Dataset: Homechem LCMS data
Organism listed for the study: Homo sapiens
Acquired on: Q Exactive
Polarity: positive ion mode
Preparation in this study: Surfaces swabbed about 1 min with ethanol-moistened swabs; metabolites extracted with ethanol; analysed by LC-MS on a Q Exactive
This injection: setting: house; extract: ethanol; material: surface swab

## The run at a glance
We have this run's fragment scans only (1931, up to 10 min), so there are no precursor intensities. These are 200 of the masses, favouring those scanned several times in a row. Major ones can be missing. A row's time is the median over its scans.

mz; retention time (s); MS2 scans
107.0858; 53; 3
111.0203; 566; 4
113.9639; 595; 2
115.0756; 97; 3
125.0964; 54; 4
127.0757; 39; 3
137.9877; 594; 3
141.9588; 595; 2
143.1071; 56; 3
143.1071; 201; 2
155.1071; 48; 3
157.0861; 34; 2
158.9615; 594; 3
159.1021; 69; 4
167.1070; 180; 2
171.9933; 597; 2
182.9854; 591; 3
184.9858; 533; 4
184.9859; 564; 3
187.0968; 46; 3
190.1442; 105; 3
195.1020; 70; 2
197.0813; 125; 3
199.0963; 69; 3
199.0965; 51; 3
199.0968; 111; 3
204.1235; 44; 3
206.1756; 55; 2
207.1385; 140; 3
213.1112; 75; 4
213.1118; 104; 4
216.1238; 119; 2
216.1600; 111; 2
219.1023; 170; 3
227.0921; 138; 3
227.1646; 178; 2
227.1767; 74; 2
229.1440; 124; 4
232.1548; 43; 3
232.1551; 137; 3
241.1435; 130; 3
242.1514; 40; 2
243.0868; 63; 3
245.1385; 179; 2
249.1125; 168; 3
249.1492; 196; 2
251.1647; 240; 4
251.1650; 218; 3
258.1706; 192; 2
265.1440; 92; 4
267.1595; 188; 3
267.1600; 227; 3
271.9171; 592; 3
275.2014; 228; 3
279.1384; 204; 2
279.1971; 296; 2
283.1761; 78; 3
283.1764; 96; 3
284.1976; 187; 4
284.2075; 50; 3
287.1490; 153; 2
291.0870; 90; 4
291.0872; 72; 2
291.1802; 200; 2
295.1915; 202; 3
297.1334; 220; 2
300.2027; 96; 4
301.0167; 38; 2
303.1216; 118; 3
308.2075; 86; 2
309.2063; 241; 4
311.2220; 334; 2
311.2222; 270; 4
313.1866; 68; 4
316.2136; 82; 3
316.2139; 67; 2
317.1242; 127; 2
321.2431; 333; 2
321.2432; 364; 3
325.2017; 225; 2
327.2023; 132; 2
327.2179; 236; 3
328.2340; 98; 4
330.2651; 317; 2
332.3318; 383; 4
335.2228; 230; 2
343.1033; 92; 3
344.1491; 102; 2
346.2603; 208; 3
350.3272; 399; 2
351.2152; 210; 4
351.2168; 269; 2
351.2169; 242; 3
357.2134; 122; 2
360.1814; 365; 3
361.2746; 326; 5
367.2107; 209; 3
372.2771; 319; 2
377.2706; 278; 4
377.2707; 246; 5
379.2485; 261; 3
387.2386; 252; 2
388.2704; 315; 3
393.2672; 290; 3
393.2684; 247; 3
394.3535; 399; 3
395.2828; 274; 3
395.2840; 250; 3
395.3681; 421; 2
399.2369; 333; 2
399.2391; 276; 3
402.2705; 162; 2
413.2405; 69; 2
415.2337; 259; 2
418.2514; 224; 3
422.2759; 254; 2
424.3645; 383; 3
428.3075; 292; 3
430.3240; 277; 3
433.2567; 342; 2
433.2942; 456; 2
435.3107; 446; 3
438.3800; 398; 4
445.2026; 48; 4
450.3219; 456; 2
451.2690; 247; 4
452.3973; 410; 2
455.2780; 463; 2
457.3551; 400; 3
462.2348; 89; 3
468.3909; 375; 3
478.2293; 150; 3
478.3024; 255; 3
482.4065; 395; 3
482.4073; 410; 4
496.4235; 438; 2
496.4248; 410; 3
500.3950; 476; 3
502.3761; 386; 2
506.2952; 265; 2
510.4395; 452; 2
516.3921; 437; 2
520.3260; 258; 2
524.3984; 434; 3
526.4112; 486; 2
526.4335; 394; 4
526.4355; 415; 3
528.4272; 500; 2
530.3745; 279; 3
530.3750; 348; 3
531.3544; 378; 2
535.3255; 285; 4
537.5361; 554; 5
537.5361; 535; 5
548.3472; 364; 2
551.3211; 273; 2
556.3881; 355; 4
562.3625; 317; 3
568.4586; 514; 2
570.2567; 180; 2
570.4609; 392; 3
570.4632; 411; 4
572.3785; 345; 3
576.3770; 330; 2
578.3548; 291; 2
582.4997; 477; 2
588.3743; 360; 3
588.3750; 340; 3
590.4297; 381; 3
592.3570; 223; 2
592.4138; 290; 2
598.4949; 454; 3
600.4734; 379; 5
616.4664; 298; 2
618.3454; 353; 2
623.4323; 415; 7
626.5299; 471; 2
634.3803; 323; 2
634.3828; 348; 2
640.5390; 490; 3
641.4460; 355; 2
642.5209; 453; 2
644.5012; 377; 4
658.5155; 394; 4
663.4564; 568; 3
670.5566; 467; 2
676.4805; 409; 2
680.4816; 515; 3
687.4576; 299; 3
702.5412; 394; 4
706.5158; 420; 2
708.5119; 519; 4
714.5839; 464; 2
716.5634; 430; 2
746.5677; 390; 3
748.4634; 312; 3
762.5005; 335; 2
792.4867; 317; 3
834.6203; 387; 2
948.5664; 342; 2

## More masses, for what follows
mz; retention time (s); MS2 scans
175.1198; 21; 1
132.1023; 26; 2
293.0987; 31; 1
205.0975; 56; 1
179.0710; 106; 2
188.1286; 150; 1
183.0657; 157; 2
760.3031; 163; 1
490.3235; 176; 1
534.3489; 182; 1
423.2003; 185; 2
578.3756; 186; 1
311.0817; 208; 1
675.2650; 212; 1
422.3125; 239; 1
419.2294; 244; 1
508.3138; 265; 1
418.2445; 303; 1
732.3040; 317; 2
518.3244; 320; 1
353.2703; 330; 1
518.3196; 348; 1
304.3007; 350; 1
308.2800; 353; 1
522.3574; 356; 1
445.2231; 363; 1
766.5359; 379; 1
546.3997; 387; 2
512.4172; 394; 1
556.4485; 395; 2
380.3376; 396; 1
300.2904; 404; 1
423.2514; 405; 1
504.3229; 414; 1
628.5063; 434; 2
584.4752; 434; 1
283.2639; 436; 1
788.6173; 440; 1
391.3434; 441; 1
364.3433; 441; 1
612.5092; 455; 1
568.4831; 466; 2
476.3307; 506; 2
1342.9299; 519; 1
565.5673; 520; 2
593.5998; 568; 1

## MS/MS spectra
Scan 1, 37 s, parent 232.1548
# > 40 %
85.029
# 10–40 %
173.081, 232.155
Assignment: Level 3: CAR 4:0 | C11H21NO4 | [M+H]+. The spectrum gives chain length, not branching or attachment site.
Assigned peaks:
85.029: C4H5O2+
173.081: C8H13O4+ (loss of C3H9N)
232.155: C11H22NO4+ precursor

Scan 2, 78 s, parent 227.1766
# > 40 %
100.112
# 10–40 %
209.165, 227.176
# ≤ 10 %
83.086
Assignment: Tentatively 1,8-diazacyclotetradecane-2,7-dione, O=C1CCCCC(=O)NCCCCCCN1 (C12H22N2O2, [M+H]+).
Assigned peaks:
83.086: C6H11+
100.112: C6H14N+
209.165: C12H21N2O+ (loss of H2O)
227.176: C12H23N2O2+ precursor
Structure candidates for C12H22N2O2 [M+H]+, most likely first:
1,8-diazacyclotetradecane-2,7-dione, O=C1CCCCC(=O)NCCCCCCN1 64%
something else 36%

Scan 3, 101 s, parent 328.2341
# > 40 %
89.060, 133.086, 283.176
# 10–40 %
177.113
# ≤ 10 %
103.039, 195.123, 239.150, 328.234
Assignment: Tentatively CCOCCOCCOCCOCCOCCOCCO (C14H30O7, [M+NH4]+). Class: Organooxygen compounds.
Assigned peaks:
89.060: C4H9O2+
103.039: C4H7O3+
133.086: C6H13O3+
177.113: C8H17O4+
195.123: C8H19O5+
239.150: C10H23O6+ (loss of C4H11NO)
283.176: C12H27O7+ (loss of C2H7N)
328.234: C14H34NO7+ precursor
Structure candidates for C14H30O7 [M+NH4]+, most likely first:
CCOCCOCCOCCOCCOCCOCCO 63%
something else 37%

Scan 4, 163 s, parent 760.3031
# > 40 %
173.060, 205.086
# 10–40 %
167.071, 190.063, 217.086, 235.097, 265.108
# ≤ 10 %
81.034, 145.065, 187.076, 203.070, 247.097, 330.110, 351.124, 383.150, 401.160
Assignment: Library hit: Eleutheroside E; C34H46O18; [M+NH4]+; COc1cc(C2OCC3C(c4cc(OC)c(OC5OC(CO)C(O)C(O)C5O)c(OC)c4)OCC23)cc(OC)c1OC1OC(CO)C(O)C(O)C1O. No standard was run, so an isomer is possible. Class: Lignans, neolignans and related compounds > Lignan glycosides.
Assigned peaks:
167.071: C9H11O3+
173.060: C11H9O2+
190.063: C11H10O3+•
203.070: C12H11O3+
205.086: C12H13O3+
217.086: C13H13O3+
235.097: C13H15O4+
247.097: C14H15O4+
265.108: C14H17O5+
351.124: C21H19O5+
383.150: C22H23O6+
401.160: C22H25O7+

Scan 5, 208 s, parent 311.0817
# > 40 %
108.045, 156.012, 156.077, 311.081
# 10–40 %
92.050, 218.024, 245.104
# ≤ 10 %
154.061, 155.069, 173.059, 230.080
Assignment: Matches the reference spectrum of Sulfadimethoxine. Formula C12H14N4O4S, ion [M+H]+, structure COc1cc(NS(=O)(=O)c2ccc(N)cc2)nc(OC)n1. Belongs to Benzenoids > Benzene and substituted derivatives.
Assigned peaks:
92.050: C6H6N+
108.045: C6H6NO+
154.061: C6H8N3O2+
156.012: C6H6NO2S+
156.077: C6H10N3O2+
218.024: C6H8N3O4S+ (loss of C6H7N)
245.104: C12H13N4O2+ (loss of H2O2S)
311.081: C12H15N4O4S+ precursor

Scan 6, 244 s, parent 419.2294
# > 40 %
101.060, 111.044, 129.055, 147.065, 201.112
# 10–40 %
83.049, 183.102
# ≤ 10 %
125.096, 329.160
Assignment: [M+H]+ of C20H34O9. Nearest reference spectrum (AA-BD)2 linear, O=C(O)CCCCC(=O)OCCCCOC(=O)CCCCC(=O)OCCCCO; the fit is partial, so an isomer is as likely.
Assigned peaks:
83.049: C5H7O+
101.060: C5H9O2+
111.044: C6H7O2+
129.055: C6H9O3+
147.065: C6H11O4+
183.102: C10H15O3+
201.112: C10H17O4+
329.160: C16H25O7+ (loss of C4H10O2)

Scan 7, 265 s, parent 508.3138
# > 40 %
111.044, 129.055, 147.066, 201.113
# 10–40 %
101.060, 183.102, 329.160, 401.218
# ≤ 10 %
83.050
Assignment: [M+NH4]+ of C24H42O10, probably O=C(CCCCC(=O)OCCCCOC(=O)CCCCC(=O)OCCCCO)OCCCCO. Class: Carboxylic acids and derivatives.
Assigned peaks:
83.050: C5H7O+
101.060: C5H9O2+
111.044: C6H7O2+
129.055: C6H9O3+
147.066: C6H11O4+
183.102: C10H15O3+
201.113: C10H17O4+
Structure candidates for C24H42O10 [M+NH4]+, most likely first:
O=C(CCCCC(=O)OCCCCOC(=O)CCCCC(=O)OCCCCO)OCCCCO 78%
something else 22%

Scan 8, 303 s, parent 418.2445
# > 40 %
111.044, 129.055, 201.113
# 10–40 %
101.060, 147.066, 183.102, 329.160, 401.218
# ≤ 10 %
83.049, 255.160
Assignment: Tentative: (AA-BD)2 cylic (C20H32O8, [M+NH4]+), C1CCC(=O)OCCCCOC(=O)CCCCC(=O)OCCCCOC(=O)C1, or a close isomer.
Assigned peaks:
83.049: C5H7O+
101.060: C5H9O2+
111.044: C6H7O2+
129.055: C6H9O3+
147.066: C6H11O4+
183.102: C10H15O3+
201.113: C10H17O4+
255.160: C14H23O4+
401.218: C20H33O8+ (loss of NH3)

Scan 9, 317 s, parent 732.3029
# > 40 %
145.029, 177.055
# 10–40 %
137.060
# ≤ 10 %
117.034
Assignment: Tentatively COc1cc(C=CC(=O)OCC(Cc2ccc(O)c(OC)c2)C(COC(=O)C=Cc2ccc(O)c(OC)c2)Cc2ccc(O)c(OC)c2)ccc1O (C40H42O12, [M+NH4]+). Class: Dibenzylbutane lignans.
Assigned peaks:
117.034: C8H5O+
137.060: C8H9O2+
145.029: C9H5O2+
177.055: C10H9O3+
Structure candidates for C40H42O12 [M+NH4]+, most likely first:
COc1cc(C=CC(=O)OCC(Cc2ccc(O)c(OC)c2)C(COC(=O)C=Cc2ccc(O)c(OC)c2)Cc2ccc(O)c(OC)c2)ccc1O 64%
COc1ccc(C=CC(=O)OCC(Cc2ccc(O)c(OC)c2)C(COC(=O)C=Cc2ccc(O)c(OC)c2)Cc2ccc(O)c(OC)c2)cc1O 7%
something else 29%

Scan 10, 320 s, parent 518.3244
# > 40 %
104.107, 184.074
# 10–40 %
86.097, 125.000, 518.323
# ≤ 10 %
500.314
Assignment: Fragments are those of a lysophosphatidylcholine. Mass fits LPC 18:3, C26H48NO7P, as [M+H]+.
Assigned peaks:
86.097: C5H12N+
104.107: C5H14NO+
125.000: C2H6O4P+
184.074: C5H15NO4P+
500.314: C26H47NO6P+ (loss of H2O)
518.323: C26H49NO7P+ precursor

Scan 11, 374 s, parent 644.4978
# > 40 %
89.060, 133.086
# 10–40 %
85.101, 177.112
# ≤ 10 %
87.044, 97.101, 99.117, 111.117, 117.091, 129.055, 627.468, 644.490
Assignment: Tentatively CCCCCCCCCCCCOCCOCCOCCOCCOCCOCCOCCOCCOCCOCCO or a related isomer (C32H66O11, [M+NH4]+). Class: Organooxygen compounds.
Assigned peaks:
85.101: C6H13+
87.044: C4H7O2+
89.060: C4H9O2+
97.101: C7H13+
99.117: C7H15+
111.117: C8H15+
117.091: C6H13O2+
129.055: C6H9O3+
133.086: C6H13O3+
177.112: C8H17O4+
627.468: C32H67O11+ (loss of NH3)
644.490: C32H70NO11+ precursor

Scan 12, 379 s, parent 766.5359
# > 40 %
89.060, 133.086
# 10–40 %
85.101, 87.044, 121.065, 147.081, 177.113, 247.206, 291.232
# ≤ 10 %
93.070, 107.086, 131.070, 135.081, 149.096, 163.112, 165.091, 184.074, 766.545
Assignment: Tentatively CCCCCCCCCc1ccc(OCCOCCOCCOCCOCCOCCOCCOCCOCCOCCOCCOCCO)cc1 or a related isomer (C39H72O13, [M+NH4]+).
Assigned peaks:
85.101: C6H13+
87.044: C4H7O2+
89.060: C4H9O2+
93.070: C7H9+
107.086: C8H11+
121.065: C8H9O+
131.070: C6H11O3+
133.086: C6H13O3+
135.081: C9H11O+
147.081: C10H11O+
149.096: C10H13O+
163.112: C11H15O+
165.091: C10H13O2+
177.113: C8H17O4+
247.206: C17H27O+
291.232: C19H31O2+
Structure candidates for C39H72O13 [M+NH4]+, most likely first:
CCCCCCCCCc1ccc(OCCOCCOCCOCCOCCOCCOCCOCCOCCOCCOCCOCCO)cc1 33%
CCCCCCC(C)(C)c1ccc(OCCOCCOCCOCCOCCOCCOCCOCCOCCOCCOCCOCCO)cc1 4%
something else 63%

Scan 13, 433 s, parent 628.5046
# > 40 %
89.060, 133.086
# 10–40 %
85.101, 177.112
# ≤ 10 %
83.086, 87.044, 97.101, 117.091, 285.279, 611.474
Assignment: Tentatively CCCCCCCCCCCCCCOCCOCCOCCOCCOCCOCCOCCOCCOCCO or a related isomer (C32H66O10, [M+NH4]+). Class: Organooxygen compounds.
Assigned peaks:
83.086: C6H11+
85.101: C6H13+
87.044: C4H7O2+
89.060: C4H9O2+
97.101: C7H13+
117.091: C6H13O2+
133.086: C6H13O3+
177.112: C8H17O4+
285.279: C18H37O2+
611.474: C32H67O10+ (loss of NH3)

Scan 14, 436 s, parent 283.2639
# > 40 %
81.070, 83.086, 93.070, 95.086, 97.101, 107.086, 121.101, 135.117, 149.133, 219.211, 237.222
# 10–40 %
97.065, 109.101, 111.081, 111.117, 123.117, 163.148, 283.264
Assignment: C18H34O2, [M+H]+: FA 18:1 or an isomer (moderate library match). Class: fatty acid.
Assigned peaks:
81.070: C6H9+
83.086: C6H11+
93.070: C7H9+
95.086: C7H11+
97.065: C6H9O+
97.101: C7H13+
107.086: C8H11+
109.101: C8H13+
111.081: C7H11O+
111.117: C8H15+
123.117: C9H15+
135.117: C10H15+
149.133: C11H17+
219.211: C16H27+
283.264: C18H35O2+ precursor

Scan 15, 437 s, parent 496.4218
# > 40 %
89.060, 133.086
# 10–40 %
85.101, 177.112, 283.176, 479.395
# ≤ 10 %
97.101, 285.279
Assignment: Tentatively 3,6,9,12,15,18-Hexaoxadotriacontan-1-ol, CCCCCCCCCCCCCCOCCOCCOCCOCCOCCOCCO or a related isomer (C26H54O7, [M+NH4]+). Class: Organooxygen compounds.
Assigned peaks:
85.101: C6H13+
97.101: C7H13+
283.176: C12H27O7+
479.395: C26H55O7+ (loss of NH3)

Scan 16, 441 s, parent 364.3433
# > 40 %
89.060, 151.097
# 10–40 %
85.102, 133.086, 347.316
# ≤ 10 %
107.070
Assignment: Tentatively 2-[2-(2-tetradecoxyethoxy)ethoxy]ethanol, CCCCCCCCCCCCCCOCCOCCOCCO or a related isomer (C20H42O4, [M+NH4]+). Class: Organooxygen compounds.
Assigned peaks:
85.102: C6H13+
107.070: C4H11O3+
151.097: C6H15O4+
347.316: C20H43O4+ (loss of NH3)

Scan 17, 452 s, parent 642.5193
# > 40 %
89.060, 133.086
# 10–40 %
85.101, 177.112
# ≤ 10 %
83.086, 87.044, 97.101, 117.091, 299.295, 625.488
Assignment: Tentatively CCCCCCCCCCCCCCCOCCOCCOCCOCCOCCOCCOCCOCCOCCO or a related isomer (C33H68O10, [M+NH4]+). Class: Organooxygen compounds.
Assigned peaks:
83.086: C6H11+
85.101: C6H13+
87.044: C4H7O2+
89.060: C4H9O2+
97.101: C7H13+
117.091: C6H13O2+
133.086: C6H13O3+
177.112: C8H17O4+
299.295: C19H39O2+
625.488: C33H69O10+ (loss of NH3)

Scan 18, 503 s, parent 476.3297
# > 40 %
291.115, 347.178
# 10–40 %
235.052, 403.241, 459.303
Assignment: Tentatively bis(2,4-ditert-butylphenyl) hydrogen phosphite, CC(C)(C)c1ccc(OP(O)Oc2ccc(C(C)(C)C)cc2C(C)(C)C)c(C(C)(C)C)c1 (C28H43O3P, [M+NH4]+). Class: Benzene and substituted derivatives.
Assigned peaks:
235.052: C12H12O3P+
291.115: C16H20O3P+
347.178: C20H28O3P+
403.241: C24H36O3P+ (loss of C4H11N)
459.303: C28H44O3P+ (loss of NH3)
Structure candidates for C28H43O3P [M+NH4]+, most likely first:
bis(2,4-ditert-butylphenyl) hydrogen phosphite, CC(C)(C)c1ccc(OP(O)Oc2ccc(C(C)(C)C)cc2C(C)(C)C)c(C(C)(C)C)c1 57%
something else 43%

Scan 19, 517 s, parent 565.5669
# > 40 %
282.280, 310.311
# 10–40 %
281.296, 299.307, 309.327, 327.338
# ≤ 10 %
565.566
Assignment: Likely N-[2-(hexadecanoylamino)ethyl]octadecanamide, CCCCCCCCCCCCCCCCCC(=O)NCCNC(=O)CCCCCCCCCCCCCCC or a close isomer (C36H72N2O2, [M+H]+). Class: Fatty Acyls.
Assigned peaks:
281.296: C18H37N2+
282.280: C18H36NO+
299.307: C18H39N2O+
309.327: C20H41N2+
310.311: C20H40NO+
327.338: C20H43N2O+
565.566: C36H73N2O2+ precursor

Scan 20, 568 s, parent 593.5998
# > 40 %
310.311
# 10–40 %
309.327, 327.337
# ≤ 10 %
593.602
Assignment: Likely CCCCCCCCCCCCCCCCCC(=O)NCCNC(=O)CCCCCCCCCCCCCCCCC or a close isomer (C38H76N2O2, [M+H]+). Class: Fatty Acyls.
Assigned peaks:
309.327: C20H41N2+
310.311: C20H40NO+
327.337: C20H43N2O+
593.602: C38H77N2O2+ precursor

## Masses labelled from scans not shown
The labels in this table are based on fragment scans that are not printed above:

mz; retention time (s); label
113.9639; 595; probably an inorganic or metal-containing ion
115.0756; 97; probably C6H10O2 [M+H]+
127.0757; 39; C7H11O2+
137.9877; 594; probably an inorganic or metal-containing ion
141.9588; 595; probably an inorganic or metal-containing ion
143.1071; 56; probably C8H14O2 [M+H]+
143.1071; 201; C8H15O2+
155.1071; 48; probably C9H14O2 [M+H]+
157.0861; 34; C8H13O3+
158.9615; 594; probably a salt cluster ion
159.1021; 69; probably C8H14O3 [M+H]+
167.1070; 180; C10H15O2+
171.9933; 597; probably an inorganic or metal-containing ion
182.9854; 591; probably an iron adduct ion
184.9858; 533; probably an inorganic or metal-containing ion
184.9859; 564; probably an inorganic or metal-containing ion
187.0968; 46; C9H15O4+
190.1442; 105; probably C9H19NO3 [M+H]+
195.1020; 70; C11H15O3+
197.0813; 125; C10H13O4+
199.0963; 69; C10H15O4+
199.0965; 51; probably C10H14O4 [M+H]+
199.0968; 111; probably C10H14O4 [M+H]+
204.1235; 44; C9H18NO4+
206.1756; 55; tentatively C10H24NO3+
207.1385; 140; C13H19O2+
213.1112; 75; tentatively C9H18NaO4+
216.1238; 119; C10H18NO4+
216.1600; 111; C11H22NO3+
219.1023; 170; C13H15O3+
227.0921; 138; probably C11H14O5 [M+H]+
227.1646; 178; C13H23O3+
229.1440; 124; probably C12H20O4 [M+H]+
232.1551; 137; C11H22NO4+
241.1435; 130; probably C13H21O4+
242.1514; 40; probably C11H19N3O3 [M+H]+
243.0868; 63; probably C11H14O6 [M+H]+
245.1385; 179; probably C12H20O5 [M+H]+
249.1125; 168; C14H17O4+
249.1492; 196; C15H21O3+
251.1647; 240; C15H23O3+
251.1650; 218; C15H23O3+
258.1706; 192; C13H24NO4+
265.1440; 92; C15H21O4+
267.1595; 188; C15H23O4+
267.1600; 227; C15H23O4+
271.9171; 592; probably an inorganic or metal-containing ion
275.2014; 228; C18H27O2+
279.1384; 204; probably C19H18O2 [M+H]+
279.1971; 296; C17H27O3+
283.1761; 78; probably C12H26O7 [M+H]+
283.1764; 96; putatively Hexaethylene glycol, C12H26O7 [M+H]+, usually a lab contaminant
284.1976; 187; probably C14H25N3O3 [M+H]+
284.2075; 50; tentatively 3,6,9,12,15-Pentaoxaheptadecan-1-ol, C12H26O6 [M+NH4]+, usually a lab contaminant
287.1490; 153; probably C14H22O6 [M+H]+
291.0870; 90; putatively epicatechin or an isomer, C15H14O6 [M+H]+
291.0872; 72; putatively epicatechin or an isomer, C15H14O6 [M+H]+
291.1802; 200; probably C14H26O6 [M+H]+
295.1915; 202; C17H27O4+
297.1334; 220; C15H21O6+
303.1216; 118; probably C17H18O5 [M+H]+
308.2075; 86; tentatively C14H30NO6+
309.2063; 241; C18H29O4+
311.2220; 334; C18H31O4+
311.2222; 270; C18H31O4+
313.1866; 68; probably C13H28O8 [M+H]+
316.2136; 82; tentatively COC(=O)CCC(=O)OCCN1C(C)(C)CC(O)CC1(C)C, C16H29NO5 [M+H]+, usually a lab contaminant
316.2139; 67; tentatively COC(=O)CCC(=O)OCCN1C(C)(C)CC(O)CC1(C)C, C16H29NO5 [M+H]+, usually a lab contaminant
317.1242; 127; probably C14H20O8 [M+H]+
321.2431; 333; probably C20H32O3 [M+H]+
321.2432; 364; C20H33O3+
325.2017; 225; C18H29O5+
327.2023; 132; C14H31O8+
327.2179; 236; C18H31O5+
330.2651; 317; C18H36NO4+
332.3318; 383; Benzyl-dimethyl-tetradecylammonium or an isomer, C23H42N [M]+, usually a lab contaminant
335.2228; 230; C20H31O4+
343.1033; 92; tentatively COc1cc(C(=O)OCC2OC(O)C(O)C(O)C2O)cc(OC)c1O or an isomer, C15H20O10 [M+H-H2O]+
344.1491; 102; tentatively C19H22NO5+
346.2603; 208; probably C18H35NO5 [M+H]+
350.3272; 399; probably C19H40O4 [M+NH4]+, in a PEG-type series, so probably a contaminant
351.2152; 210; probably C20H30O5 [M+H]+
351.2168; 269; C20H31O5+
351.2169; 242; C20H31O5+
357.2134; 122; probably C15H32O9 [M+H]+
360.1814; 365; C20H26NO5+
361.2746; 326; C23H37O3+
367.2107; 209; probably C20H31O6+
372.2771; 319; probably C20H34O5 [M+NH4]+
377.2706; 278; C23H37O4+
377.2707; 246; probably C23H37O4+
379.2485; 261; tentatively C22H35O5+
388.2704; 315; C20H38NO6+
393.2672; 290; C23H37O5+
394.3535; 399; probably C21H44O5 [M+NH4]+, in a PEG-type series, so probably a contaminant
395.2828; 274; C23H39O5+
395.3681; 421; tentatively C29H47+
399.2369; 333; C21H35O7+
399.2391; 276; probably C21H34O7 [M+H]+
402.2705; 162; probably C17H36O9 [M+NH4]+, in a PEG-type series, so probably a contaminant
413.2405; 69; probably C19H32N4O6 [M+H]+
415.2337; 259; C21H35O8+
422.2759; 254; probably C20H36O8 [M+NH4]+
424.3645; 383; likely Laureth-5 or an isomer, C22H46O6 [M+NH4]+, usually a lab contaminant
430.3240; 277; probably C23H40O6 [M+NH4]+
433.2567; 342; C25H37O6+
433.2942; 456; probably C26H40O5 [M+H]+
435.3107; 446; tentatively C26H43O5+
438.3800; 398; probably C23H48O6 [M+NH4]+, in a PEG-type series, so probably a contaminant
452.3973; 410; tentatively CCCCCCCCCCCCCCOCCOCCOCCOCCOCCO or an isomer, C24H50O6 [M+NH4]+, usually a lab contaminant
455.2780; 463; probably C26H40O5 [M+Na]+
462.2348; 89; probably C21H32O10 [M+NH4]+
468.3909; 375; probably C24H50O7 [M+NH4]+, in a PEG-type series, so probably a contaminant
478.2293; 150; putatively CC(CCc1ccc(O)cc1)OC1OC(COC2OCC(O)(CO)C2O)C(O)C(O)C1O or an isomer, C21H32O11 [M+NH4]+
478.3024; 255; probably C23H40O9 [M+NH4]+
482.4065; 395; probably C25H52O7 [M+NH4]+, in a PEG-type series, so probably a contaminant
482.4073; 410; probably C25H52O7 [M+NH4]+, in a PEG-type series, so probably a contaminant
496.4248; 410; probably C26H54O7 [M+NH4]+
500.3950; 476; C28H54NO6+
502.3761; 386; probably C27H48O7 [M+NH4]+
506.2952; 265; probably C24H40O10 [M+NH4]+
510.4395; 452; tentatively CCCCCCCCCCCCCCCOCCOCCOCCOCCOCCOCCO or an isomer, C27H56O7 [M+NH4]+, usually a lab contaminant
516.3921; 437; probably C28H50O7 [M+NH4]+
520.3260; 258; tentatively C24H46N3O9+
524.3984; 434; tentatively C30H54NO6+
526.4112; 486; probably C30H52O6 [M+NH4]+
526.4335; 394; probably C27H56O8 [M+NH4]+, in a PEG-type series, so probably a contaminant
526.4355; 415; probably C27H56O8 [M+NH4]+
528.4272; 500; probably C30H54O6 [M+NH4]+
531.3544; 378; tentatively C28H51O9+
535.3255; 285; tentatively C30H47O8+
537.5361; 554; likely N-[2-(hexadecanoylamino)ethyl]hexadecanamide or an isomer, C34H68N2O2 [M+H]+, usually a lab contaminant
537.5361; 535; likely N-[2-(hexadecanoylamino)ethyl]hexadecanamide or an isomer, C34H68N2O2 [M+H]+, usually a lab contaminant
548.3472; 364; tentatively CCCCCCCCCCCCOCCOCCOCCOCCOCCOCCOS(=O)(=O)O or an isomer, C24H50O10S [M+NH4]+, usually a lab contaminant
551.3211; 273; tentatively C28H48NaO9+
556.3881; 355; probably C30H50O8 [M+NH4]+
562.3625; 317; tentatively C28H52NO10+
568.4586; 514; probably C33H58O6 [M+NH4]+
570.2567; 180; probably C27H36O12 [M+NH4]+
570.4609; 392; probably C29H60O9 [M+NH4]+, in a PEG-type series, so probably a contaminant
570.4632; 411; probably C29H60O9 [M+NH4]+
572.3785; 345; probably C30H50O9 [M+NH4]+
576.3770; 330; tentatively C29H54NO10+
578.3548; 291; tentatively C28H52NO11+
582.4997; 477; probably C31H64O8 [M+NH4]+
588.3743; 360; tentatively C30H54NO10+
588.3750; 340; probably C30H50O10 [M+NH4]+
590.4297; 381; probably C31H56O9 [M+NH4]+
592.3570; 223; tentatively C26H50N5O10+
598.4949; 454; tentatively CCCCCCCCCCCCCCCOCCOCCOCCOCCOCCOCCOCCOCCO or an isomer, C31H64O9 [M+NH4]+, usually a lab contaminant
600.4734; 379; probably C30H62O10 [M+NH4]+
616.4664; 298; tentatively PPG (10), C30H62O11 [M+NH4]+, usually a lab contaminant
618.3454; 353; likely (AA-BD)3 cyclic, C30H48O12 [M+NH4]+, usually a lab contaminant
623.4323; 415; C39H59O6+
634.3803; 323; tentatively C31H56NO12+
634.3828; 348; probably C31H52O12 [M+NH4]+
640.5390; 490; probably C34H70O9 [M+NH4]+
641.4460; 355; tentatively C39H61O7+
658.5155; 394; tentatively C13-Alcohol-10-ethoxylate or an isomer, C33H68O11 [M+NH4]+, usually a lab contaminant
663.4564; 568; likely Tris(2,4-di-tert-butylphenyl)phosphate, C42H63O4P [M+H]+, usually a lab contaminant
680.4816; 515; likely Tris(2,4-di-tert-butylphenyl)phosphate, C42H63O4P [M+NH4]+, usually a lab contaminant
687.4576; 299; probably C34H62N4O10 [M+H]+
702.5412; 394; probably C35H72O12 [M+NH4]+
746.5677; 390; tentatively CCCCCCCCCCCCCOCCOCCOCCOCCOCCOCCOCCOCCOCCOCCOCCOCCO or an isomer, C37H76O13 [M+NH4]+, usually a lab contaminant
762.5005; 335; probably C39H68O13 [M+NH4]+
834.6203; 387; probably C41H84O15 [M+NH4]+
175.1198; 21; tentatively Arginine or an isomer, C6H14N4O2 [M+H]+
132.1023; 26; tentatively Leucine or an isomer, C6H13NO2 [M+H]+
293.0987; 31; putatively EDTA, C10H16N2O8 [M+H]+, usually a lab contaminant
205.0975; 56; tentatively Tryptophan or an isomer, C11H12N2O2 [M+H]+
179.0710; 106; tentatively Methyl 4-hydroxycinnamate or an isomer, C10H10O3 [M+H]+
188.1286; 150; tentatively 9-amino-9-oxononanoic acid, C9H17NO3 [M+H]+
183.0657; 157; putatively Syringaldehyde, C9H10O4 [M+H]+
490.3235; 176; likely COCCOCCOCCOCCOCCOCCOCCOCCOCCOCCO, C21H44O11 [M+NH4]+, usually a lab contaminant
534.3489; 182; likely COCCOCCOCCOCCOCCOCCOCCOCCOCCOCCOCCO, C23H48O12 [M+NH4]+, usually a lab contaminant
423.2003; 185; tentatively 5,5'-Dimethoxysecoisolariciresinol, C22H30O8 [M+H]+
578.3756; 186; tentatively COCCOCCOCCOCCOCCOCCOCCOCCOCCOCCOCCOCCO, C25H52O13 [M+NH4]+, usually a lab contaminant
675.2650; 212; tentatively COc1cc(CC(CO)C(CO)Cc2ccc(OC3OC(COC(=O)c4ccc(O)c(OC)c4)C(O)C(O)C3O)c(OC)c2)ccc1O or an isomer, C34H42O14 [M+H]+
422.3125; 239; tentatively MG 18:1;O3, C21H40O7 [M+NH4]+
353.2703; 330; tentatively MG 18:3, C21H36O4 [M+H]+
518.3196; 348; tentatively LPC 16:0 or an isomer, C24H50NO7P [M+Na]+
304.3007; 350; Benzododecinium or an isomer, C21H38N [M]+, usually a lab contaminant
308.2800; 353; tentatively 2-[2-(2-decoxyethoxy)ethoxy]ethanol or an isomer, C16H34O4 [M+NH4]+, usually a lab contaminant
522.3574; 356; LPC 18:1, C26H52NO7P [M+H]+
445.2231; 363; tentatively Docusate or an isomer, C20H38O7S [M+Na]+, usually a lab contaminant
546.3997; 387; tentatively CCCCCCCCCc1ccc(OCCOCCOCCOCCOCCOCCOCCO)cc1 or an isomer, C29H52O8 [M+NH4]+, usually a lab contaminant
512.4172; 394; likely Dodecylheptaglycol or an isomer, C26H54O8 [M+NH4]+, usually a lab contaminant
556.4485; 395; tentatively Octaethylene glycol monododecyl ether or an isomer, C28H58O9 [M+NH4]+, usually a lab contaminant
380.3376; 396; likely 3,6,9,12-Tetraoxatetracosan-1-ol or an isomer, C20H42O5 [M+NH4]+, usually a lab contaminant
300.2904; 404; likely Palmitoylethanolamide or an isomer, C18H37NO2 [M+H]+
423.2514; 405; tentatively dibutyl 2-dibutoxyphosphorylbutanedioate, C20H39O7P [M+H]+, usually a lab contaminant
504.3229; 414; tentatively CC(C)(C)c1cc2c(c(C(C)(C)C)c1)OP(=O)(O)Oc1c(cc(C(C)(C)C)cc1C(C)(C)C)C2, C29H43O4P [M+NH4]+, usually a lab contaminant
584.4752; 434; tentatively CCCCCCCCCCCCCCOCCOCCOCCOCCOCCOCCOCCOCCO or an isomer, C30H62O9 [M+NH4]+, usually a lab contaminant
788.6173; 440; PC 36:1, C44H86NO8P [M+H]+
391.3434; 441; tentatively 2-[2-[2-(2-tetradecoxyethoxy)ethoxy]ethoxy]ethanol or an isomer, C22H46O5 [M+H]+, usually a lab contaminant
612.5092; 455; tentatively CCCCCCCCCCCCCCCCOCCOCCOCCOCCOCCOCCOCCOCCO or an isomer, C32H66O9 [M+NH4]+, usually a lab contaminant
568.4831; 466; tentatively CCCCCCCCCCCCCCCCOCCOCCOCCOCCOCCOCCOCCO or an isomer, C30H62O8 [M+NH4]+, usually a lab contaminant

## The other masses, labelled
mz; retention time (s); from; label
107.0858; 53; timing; probably [M+H-2H2O]+ of the molecule that gives 143.1071 (C8H14O2)
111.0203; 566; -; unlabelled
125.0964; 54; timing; probably [M+H-H2O]+ of the molecule that gives 143.1071 (C8H14O2)
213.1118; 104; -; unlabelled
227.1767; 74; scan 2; tentatively 1,8-diazacyclotetradecane-2,7-dione, C12H22N2O2 [M+H]+, usually a lab contaminant
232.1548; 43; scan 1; CAR 4:0, C11H21NO4 [M+H]+
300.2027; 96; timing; probably [M+NH4]+ of the molecule that gives 283.1764 (putatively Hexaethylene glycol), usually a lab contaminant
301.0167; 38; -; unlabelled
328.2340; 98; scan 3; tentatively CCOCCOCCOCCOCCOCCOCCO, C14H30O7 [M+NH4]+, usually a lab contaminant
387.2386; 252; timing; probably [M+H-H2O]+ of the molecule that gives 422.2759 (C20H36O8)
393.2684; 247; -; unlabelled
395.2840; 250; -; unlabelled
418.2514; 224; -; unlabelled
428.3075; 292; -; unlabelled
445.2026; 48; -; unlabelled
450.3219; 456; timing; probably [M+NH4]+ of the molecule that gives 433.2942 (C26H40O5)
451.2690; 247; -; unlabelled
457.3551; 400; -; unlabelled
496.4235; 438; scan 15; tentatively 3,6,9,12,15,18-Hexaoxadotriacontan-1-ol or an isomer, C26H54O7 [M+NH4]+, usually a lab contaminant
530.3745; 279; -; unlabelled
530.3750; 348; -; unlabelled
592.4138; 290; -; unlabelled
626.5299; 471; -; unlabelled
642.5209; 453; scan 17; tentatively CCCCCCCCCCCCCCCOCCOCCOCCOCCOCCOCCOCCOCCOCCO or an isomer, C33H68O10 [M+NH4]+, usually a lab contaminant
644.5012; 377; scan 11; tentatively CCCCCCCCCCCCOCCOCCOCCOCCOCCOCCOCCOCCOCCOCCO or an isomer, C32H66O11 [M+NH4]+, usually a lab contaminant
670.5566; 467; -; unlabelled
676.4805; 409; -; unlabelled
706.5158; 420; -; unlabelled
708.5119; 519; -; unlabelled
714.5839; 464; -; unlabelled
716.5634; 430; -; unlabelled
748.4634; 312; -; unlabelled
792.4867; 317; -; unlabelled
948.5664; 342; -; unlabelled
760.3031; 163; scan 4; putatively Eleutheroside E or an isomer, C34H46O18 [M+NH4]+
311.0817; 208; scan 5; putatively Sulfadimethoxine, C12H14N4O4S [M+H]+, often an added standard
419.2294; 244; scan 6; tentatively (AA-BD)2 linear or an isomer, C20H34O9 [M+H]+, usually a lab contaminant
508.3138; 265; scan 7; likely O=C(CCCCC(=O)OCCCCOC(=O)CCCCC(=O)OCCCCO)OCCCCO, C24H42O10 [M+NH4]+, usually a lab contaminant
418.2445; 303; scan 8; tentatively (AA-BD)2 cylic or an isomer, C20H32O8 [M+NH4]+, usually a lab contaminant
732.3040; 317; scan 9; tentatively COc1cc(C=CC(=O)OCC(Cc2ccc(O)c(OC)c2)C(COC(=O)C=Cc2ccc(O)c(OC)c2)Cc2ccc(O)c(OC)c2)ccc1O, C40H42O12 [M+NH4]+
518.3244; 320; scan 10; LPC 18:3, C26H48NO7P [M+H]+
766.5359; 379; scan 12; tentatively CCCCCCCCCc1ccc(OCCOCCOCCOCCOCCOCCOCCOCCOCCOCCOCCOCCO)cc1 or an isomer, C39H72O13 [M+NH4]+, usually a lab contaminant
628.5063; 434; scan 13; tentatively CCCCCCCCCCCCCCOCCOCCOCCOCCOCCOCCOCCOCCOCCO or an isomer, C32H66O10 [M+NH4]+, usually a lab contaminant
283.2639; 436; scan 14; tentatively FA 18:1 or an isomer, C18H34O2 [M+H]+
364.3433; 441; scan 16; tentatively 2-[2-(2-tetradecoxyethoxy)ethoxy]ethanol or an isomer, C20H42O4 [M+NH4]+, usually a lab contaminant
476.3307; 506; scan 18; tentatively bis(2,4-ditert-butylphenyl) hydrogen phosphite, C28H43O3P [M+NH4]+, usually a lab contaminant
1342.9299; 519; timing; probably [2M+NH4]+ of the molecule that gives 680.4816 (likely Tris(2,4-di-tert-butylphenyl)phosphate), usually a lab contaminant
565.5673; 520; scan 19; likely N-[2-(hexadecanoylamino)ethyl]octadecanamide or an isomer, C36H72N2O2 [M+H]+, usually a lab contaminant
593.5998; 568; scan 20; likely CCCCCCCCCCCCCCCCCC(=O)NCCNC(=O)CCCCCCCCCCCCCCCCC or an isomer, C38H76N2O2 [M+H]+, usually a lab contaminant

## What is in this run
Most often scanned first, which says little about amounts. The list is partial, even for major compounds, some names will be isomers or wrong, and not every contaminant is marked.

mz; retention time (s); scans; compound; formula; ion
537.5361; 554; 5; likely N-[2-(hexadecanoylamino)ethyl]hexadecanamide or an isomer, usually a lab contaminant; C34H68N2O2; [M+H]+
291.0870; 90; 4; putatively epicatechin or an isomer; C15H14O6; [M+H]+
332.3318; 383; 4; Benzyl-dimethyl-tetradecylammonium or an isomer, usually a lab contaminant; C23H42N; [M]+
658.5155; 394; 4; tentatively C13-Alcohol-10-ethoxylate or an isomer, usually a lab contaminant; C33H68O11; [M+NH4]+
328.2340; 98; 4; tentatively CCOCCOCCOCCOCCOCCOCCO, usually a lab contaminant; C14H30O7; [M+NH4]+
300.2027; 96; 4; putatively Hexaethylene glycol, usually a lab contaminant; C12H26O7; probably [M+NH4]+
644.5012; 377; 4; tentatively CCCCCCCCCCCCOCCOCCOCCOCCOCCOCCOCCOCCOCCOCCO or an isomer, usually a lab contaminant; C32H66O11; [M+NH4]+
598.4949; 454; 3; tentatively CCCCCCCCCCCCCCCOCCOCCOCCOCCOCCOCCOCCOCCO or an isomer, usually a lab contaminant; C31H64O9; [M+NH4]+
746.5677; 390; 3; tentatively CCCCCCCCCCCCCOCCOCCOCCOCCOCCOCCOCCOCCOCCOCCOCCOCCO or an isomer, usually a lab contaminant; C37H76O13; [M+NH4]+
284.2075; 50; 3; tentatively 3,6,9,12,15-Pentaoxaheptadecan-1-ol, usually a lab contaminant; C12H26O6; [M+NH4]+
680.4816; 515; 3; likely Tris(2,4-di-tert-butylphenyl)phosphate, usually a lab contaminant; C42H63O4P; [M+NH4]+
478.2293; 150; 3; putatively CC(CCc1ccc(O)cc1)OC1OC(COC2OCC(O)(CO)C2O)C(O)C(O)C1O or an isomer; C21H32O11; [M+NH4]+
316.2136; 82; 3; tentatively COC(=O)CCC(=O)OCCN1C(C)(C)CC(O)CC1(C)C, usually a lab contaminant; C16H29NO5; [M+H]+
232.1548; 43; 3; CAR 4:0; C11H21NO4; [M+H]+
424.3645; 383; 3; likely Laureth-5 or an isomer, usually a lab contaminant; C22H46O6; [M+NH4]+
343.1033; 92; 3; tentatively COc1cc(C(=O)OCC2OC(O)C(O)C(O)C2O)cc(OC)c1O or an isomer; C15H20O10; [M+H-H2O]+
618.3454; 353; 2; likely (AA-BD)3 cyclic, usually a lab contaminant; C30H48O12; [M+NH4]+
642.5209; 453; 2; tentatively CCCCCCCCCCCCCCCOCCOCCOCCOCCOCCOCCOCCOCCOCCO or an isomer, usually a lab contaminant; C33H68O10; [M+NH4]+
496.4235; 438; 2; tentatively 3,6,9,12,15,18-Hexaoxadotriacontan-1-ol or an isomer, usually a lab contaminant; C26H54O7; [M+NH4]+
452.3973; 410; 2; tentatively CCCCCCCCCCCCCCOCCOCCOCCOCCOCCO or an isomer, usually a lab contaminant; C24H50O6; [M+NH4]+
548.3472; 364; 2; tentatively CCCCCCCCCCCCOCCOCCOCCOCCOCCOCCOS(=O)(=O)O or an isomer, usually a lab contaminant; C24H50O10S; [M+NH4]+
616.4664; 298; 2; tentatively PPG (10), usually a lab contaminant; C30H62O11; [M+NH4]+
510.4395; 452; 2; tentatively CCCCCCCCCCCCCCCOCCOCCOCCOCCOCCOCCO or an isomer, usually a lab contaminant; C27H56O7; [M+NH4]+
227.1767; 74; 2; tentatively 1,8-diazacyclotetradecane-2,7-dione, usually a lab contaminant; C12H22N2O2; [M+H]+
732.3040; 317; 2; tentatively COc1cc(C=CC(=O)OCC(Cc2ccc(O)c(OC)c2)C(COC(=O)C=Cc2ccc(O)c(OC)c2)Cc2ccc(O)c(OC)c2)ccc1O; C40H42O12; [M+NH4]+
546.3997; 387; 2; tentatively CCCCCCCCCc1ccc(OCCOCCOCCOCCOCCOCCOCCO)cc1 or an isomer, usually a lab contaminant; C29H52O8; [M+NH4]+
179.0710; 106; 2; tentatively Methyl 4-hydroxycinnamate or an isomer; C10H10O3; [M+H]+
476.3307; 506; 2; tentatively bis(2,4-ditert-butylphenyl) hydrogen phosphite, usually a lab contaminant; C28H43O3P; [M+NH4]+
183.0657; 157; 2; putatively Syringaldehyde; C9H10O4; [M+H]+
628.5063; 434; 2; tentatively CCCCCCCCCCCCCCOCCOCCOCCOCCOCCOCCOCCOCCOCCO or an isomer, usually a lab contaminant; C32H66O10; [M+NH4]+
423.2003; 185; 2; tentatively 5,5'-Dimethoxysecoisolariciresinol; C22H30O8; [M+H]+
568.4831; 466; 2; tentatively CCCCCCCCCCCCCCCCOCCOCCOCCOCCOCCOCCOCCO or an isomer, usually a lab contaminant; C30H62O8; [M+NH4]+
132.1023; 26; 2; tentatively Leucine or an isomer; C6H13NO2; [M+H]+
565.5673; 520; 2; likely N-[2-(hexadecanoylamino)ethyl]octadecanamide or an isomer, usually a lab contaminant; C36H72N2O2; [M+H]+
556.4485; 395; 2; tentatively Octaethylene glycol monododecyl ether or an isomer, usually a lab contaminant; C28H58O9; [M+NH4]+
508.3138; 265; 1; likely O=C(CCCCC(=O)OCCCCOC(=O)CCCCC(=O)OCCCCO)OCCCCO, usually a lab contaminant; C24H42O10; [M+NH4]+
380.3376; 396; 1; likely 3,6,9,12-Tetraoxatetracosan-1-ol or an isomer, usually a lab contaminant; C20H42O5; [M+NH4]+
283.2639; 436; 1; tentatively FA 18:1 or an isomer; C18H34O2; [M+H]+
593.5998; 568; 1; likely CCCCCCCCCCCCCCCCCC(=O)NCCNC(=O)CCCCCCCCCCCCCCCCC or an isomer, usually a lab contaminant; C38H76N2O2; [M+H]+
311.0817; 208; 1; putatively Sulfadimethoxine, often an added standard; C12H14N4O4S; [M+H]+
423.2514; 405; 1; tentatively dibutyl 2-dibutoxyphosphorylbutanedioate, usually a lab contaminant; C20H39O7P; [M+H]+
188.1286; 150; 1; tentatively 9-amino-9-oxononanoic acid; C9H17NO3; [M+H]+
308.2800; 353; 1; tentatively 2-[2-(2-decoxyethoxy)ethoxy]ethanol or an isomer, usually a lab contaminant; C16H34O4; [M+NH4]+
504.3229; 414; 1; tentatively CC(C)(C)c1cc2c(c(C(C)(C)C)c1)OP(=O)(O)Oc1c(cc(C(C)(C)C)cc1C(C)(C)C)C2, usually a lab contaminant; C29H43O4P; [M+NH4]+
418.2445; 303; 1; tentatively (AA-BD)2 cylic or an isomer, usually a lab contaminant; C20H32O8; [M+NH4]+
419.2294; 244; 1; tentatively (AA-BD)2 linear or an isomer, usually a lab contaminant; C20H34O9; [M+H]+
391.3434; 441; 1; tentatively 2-[2-[2-(2-tetradecoxyethoxy)ethoxy]ethoxy]ethanol or an isomer, usually a lab contaminant; C22H46O5; [M+H]+
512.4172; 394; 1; likely Dodecylheptaglycol or an isomer, usually a lab contaminant; C26H54O8; [M+NH4]+
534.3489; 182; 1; likely COCCOCCOCCOCCOCCOCCOCCOCCOCCOCCOCCO, usually a lab contaminant; C23H48O12; [M+NH4]+
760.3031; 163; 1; putatively Eleutheroside E or an isomer; C34H46O18; [M+NH4]+
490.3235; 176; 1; likely COCCOCCOCCOCCOCCOCCOCCOCCOCCOCCO, usually a lab contaminant; C21H44O11; [M+NH4]+
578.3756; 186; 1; tentatively COCCOCCOCCOCCOCCOCCOCCOCCOCCOCCOCCOCCO, usually a lab contaminant; C25H52O13; [M+NH4]+
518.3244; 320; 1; LPC 18:3; C26H48NO7P; [M+H]+
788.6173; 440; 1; PC 36:1; C44H86NO8P; [M+H]+
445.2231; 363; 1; tentatively Docusate or an isomer, usually a lab contaminant; C20H38O7S; [M+Na]+
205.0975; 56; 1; tentatively Tryptophan or an isomer; C11H12N2O2; [M+H]+
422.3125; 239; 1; tentatively MG 18:1;O3; C21H40O7; [M+NH4]+
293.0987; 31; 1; putatively EDTA, usually a lab contaminant; C10H16N2O8; [M+H]+
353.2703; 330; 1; tentatively MG 18:3; C21H36O4; [M+H]+
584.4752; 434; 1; tentatively CCCCCCCCCCCCCCOCCOCCOCCOCCOCCOCCOCCOCCO or an isomer, usually a lab contaminant; C30H62O9; [M+NH4]+
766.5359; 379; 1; tentatively CCCCCCCCCc1ccc(OCCOCCOCCOCCOCCOCCOCCOCCOCCOCCOCCOCCO)cc1 or an isomer, usually a lab contaminant; C39H72O13; [M+NH4]+
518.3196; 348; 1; tentatively LPC 16:0 or an isomer; C24H50NO7P; [M+Na]+
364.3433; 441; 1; tentatively 2-[2-(2-tetradecoxyethoxy)ethoxy]ethanol or an isomer, usually a lab contaminant; C20H42O4; [M+NH4]+
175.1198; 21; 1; tentatively Arginine or an isomer; C6H14N4O2; [M+H]+
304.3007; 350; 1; Benzododecinium or an isomer, usually a lab contaminant; C21H38N; [M]+
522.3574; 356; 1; LPC 18:1; C26H52NO7P; [M+H]+
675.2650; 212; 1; tentatively COc1cc(CC(CO)C(CO)Cc2ccc(OC3OC(COC(=O)c4ccc(O)c(OC)c4)C(O)C(O)C3O)c(OC)c2)ccc1O or an isomer; C34H42O14; [M+H]+
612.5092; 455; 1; tentatively CCCCCCCCCCCCCCCCOCCOCCOCCOCCOCCOCCOCCOCCO or an isomer, usually a lab contaminant; C32H66O9; [M+NH4]+
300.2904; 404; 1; likely Palmitoylethanolamide or an isomer; C18H37NO2; [M+H]+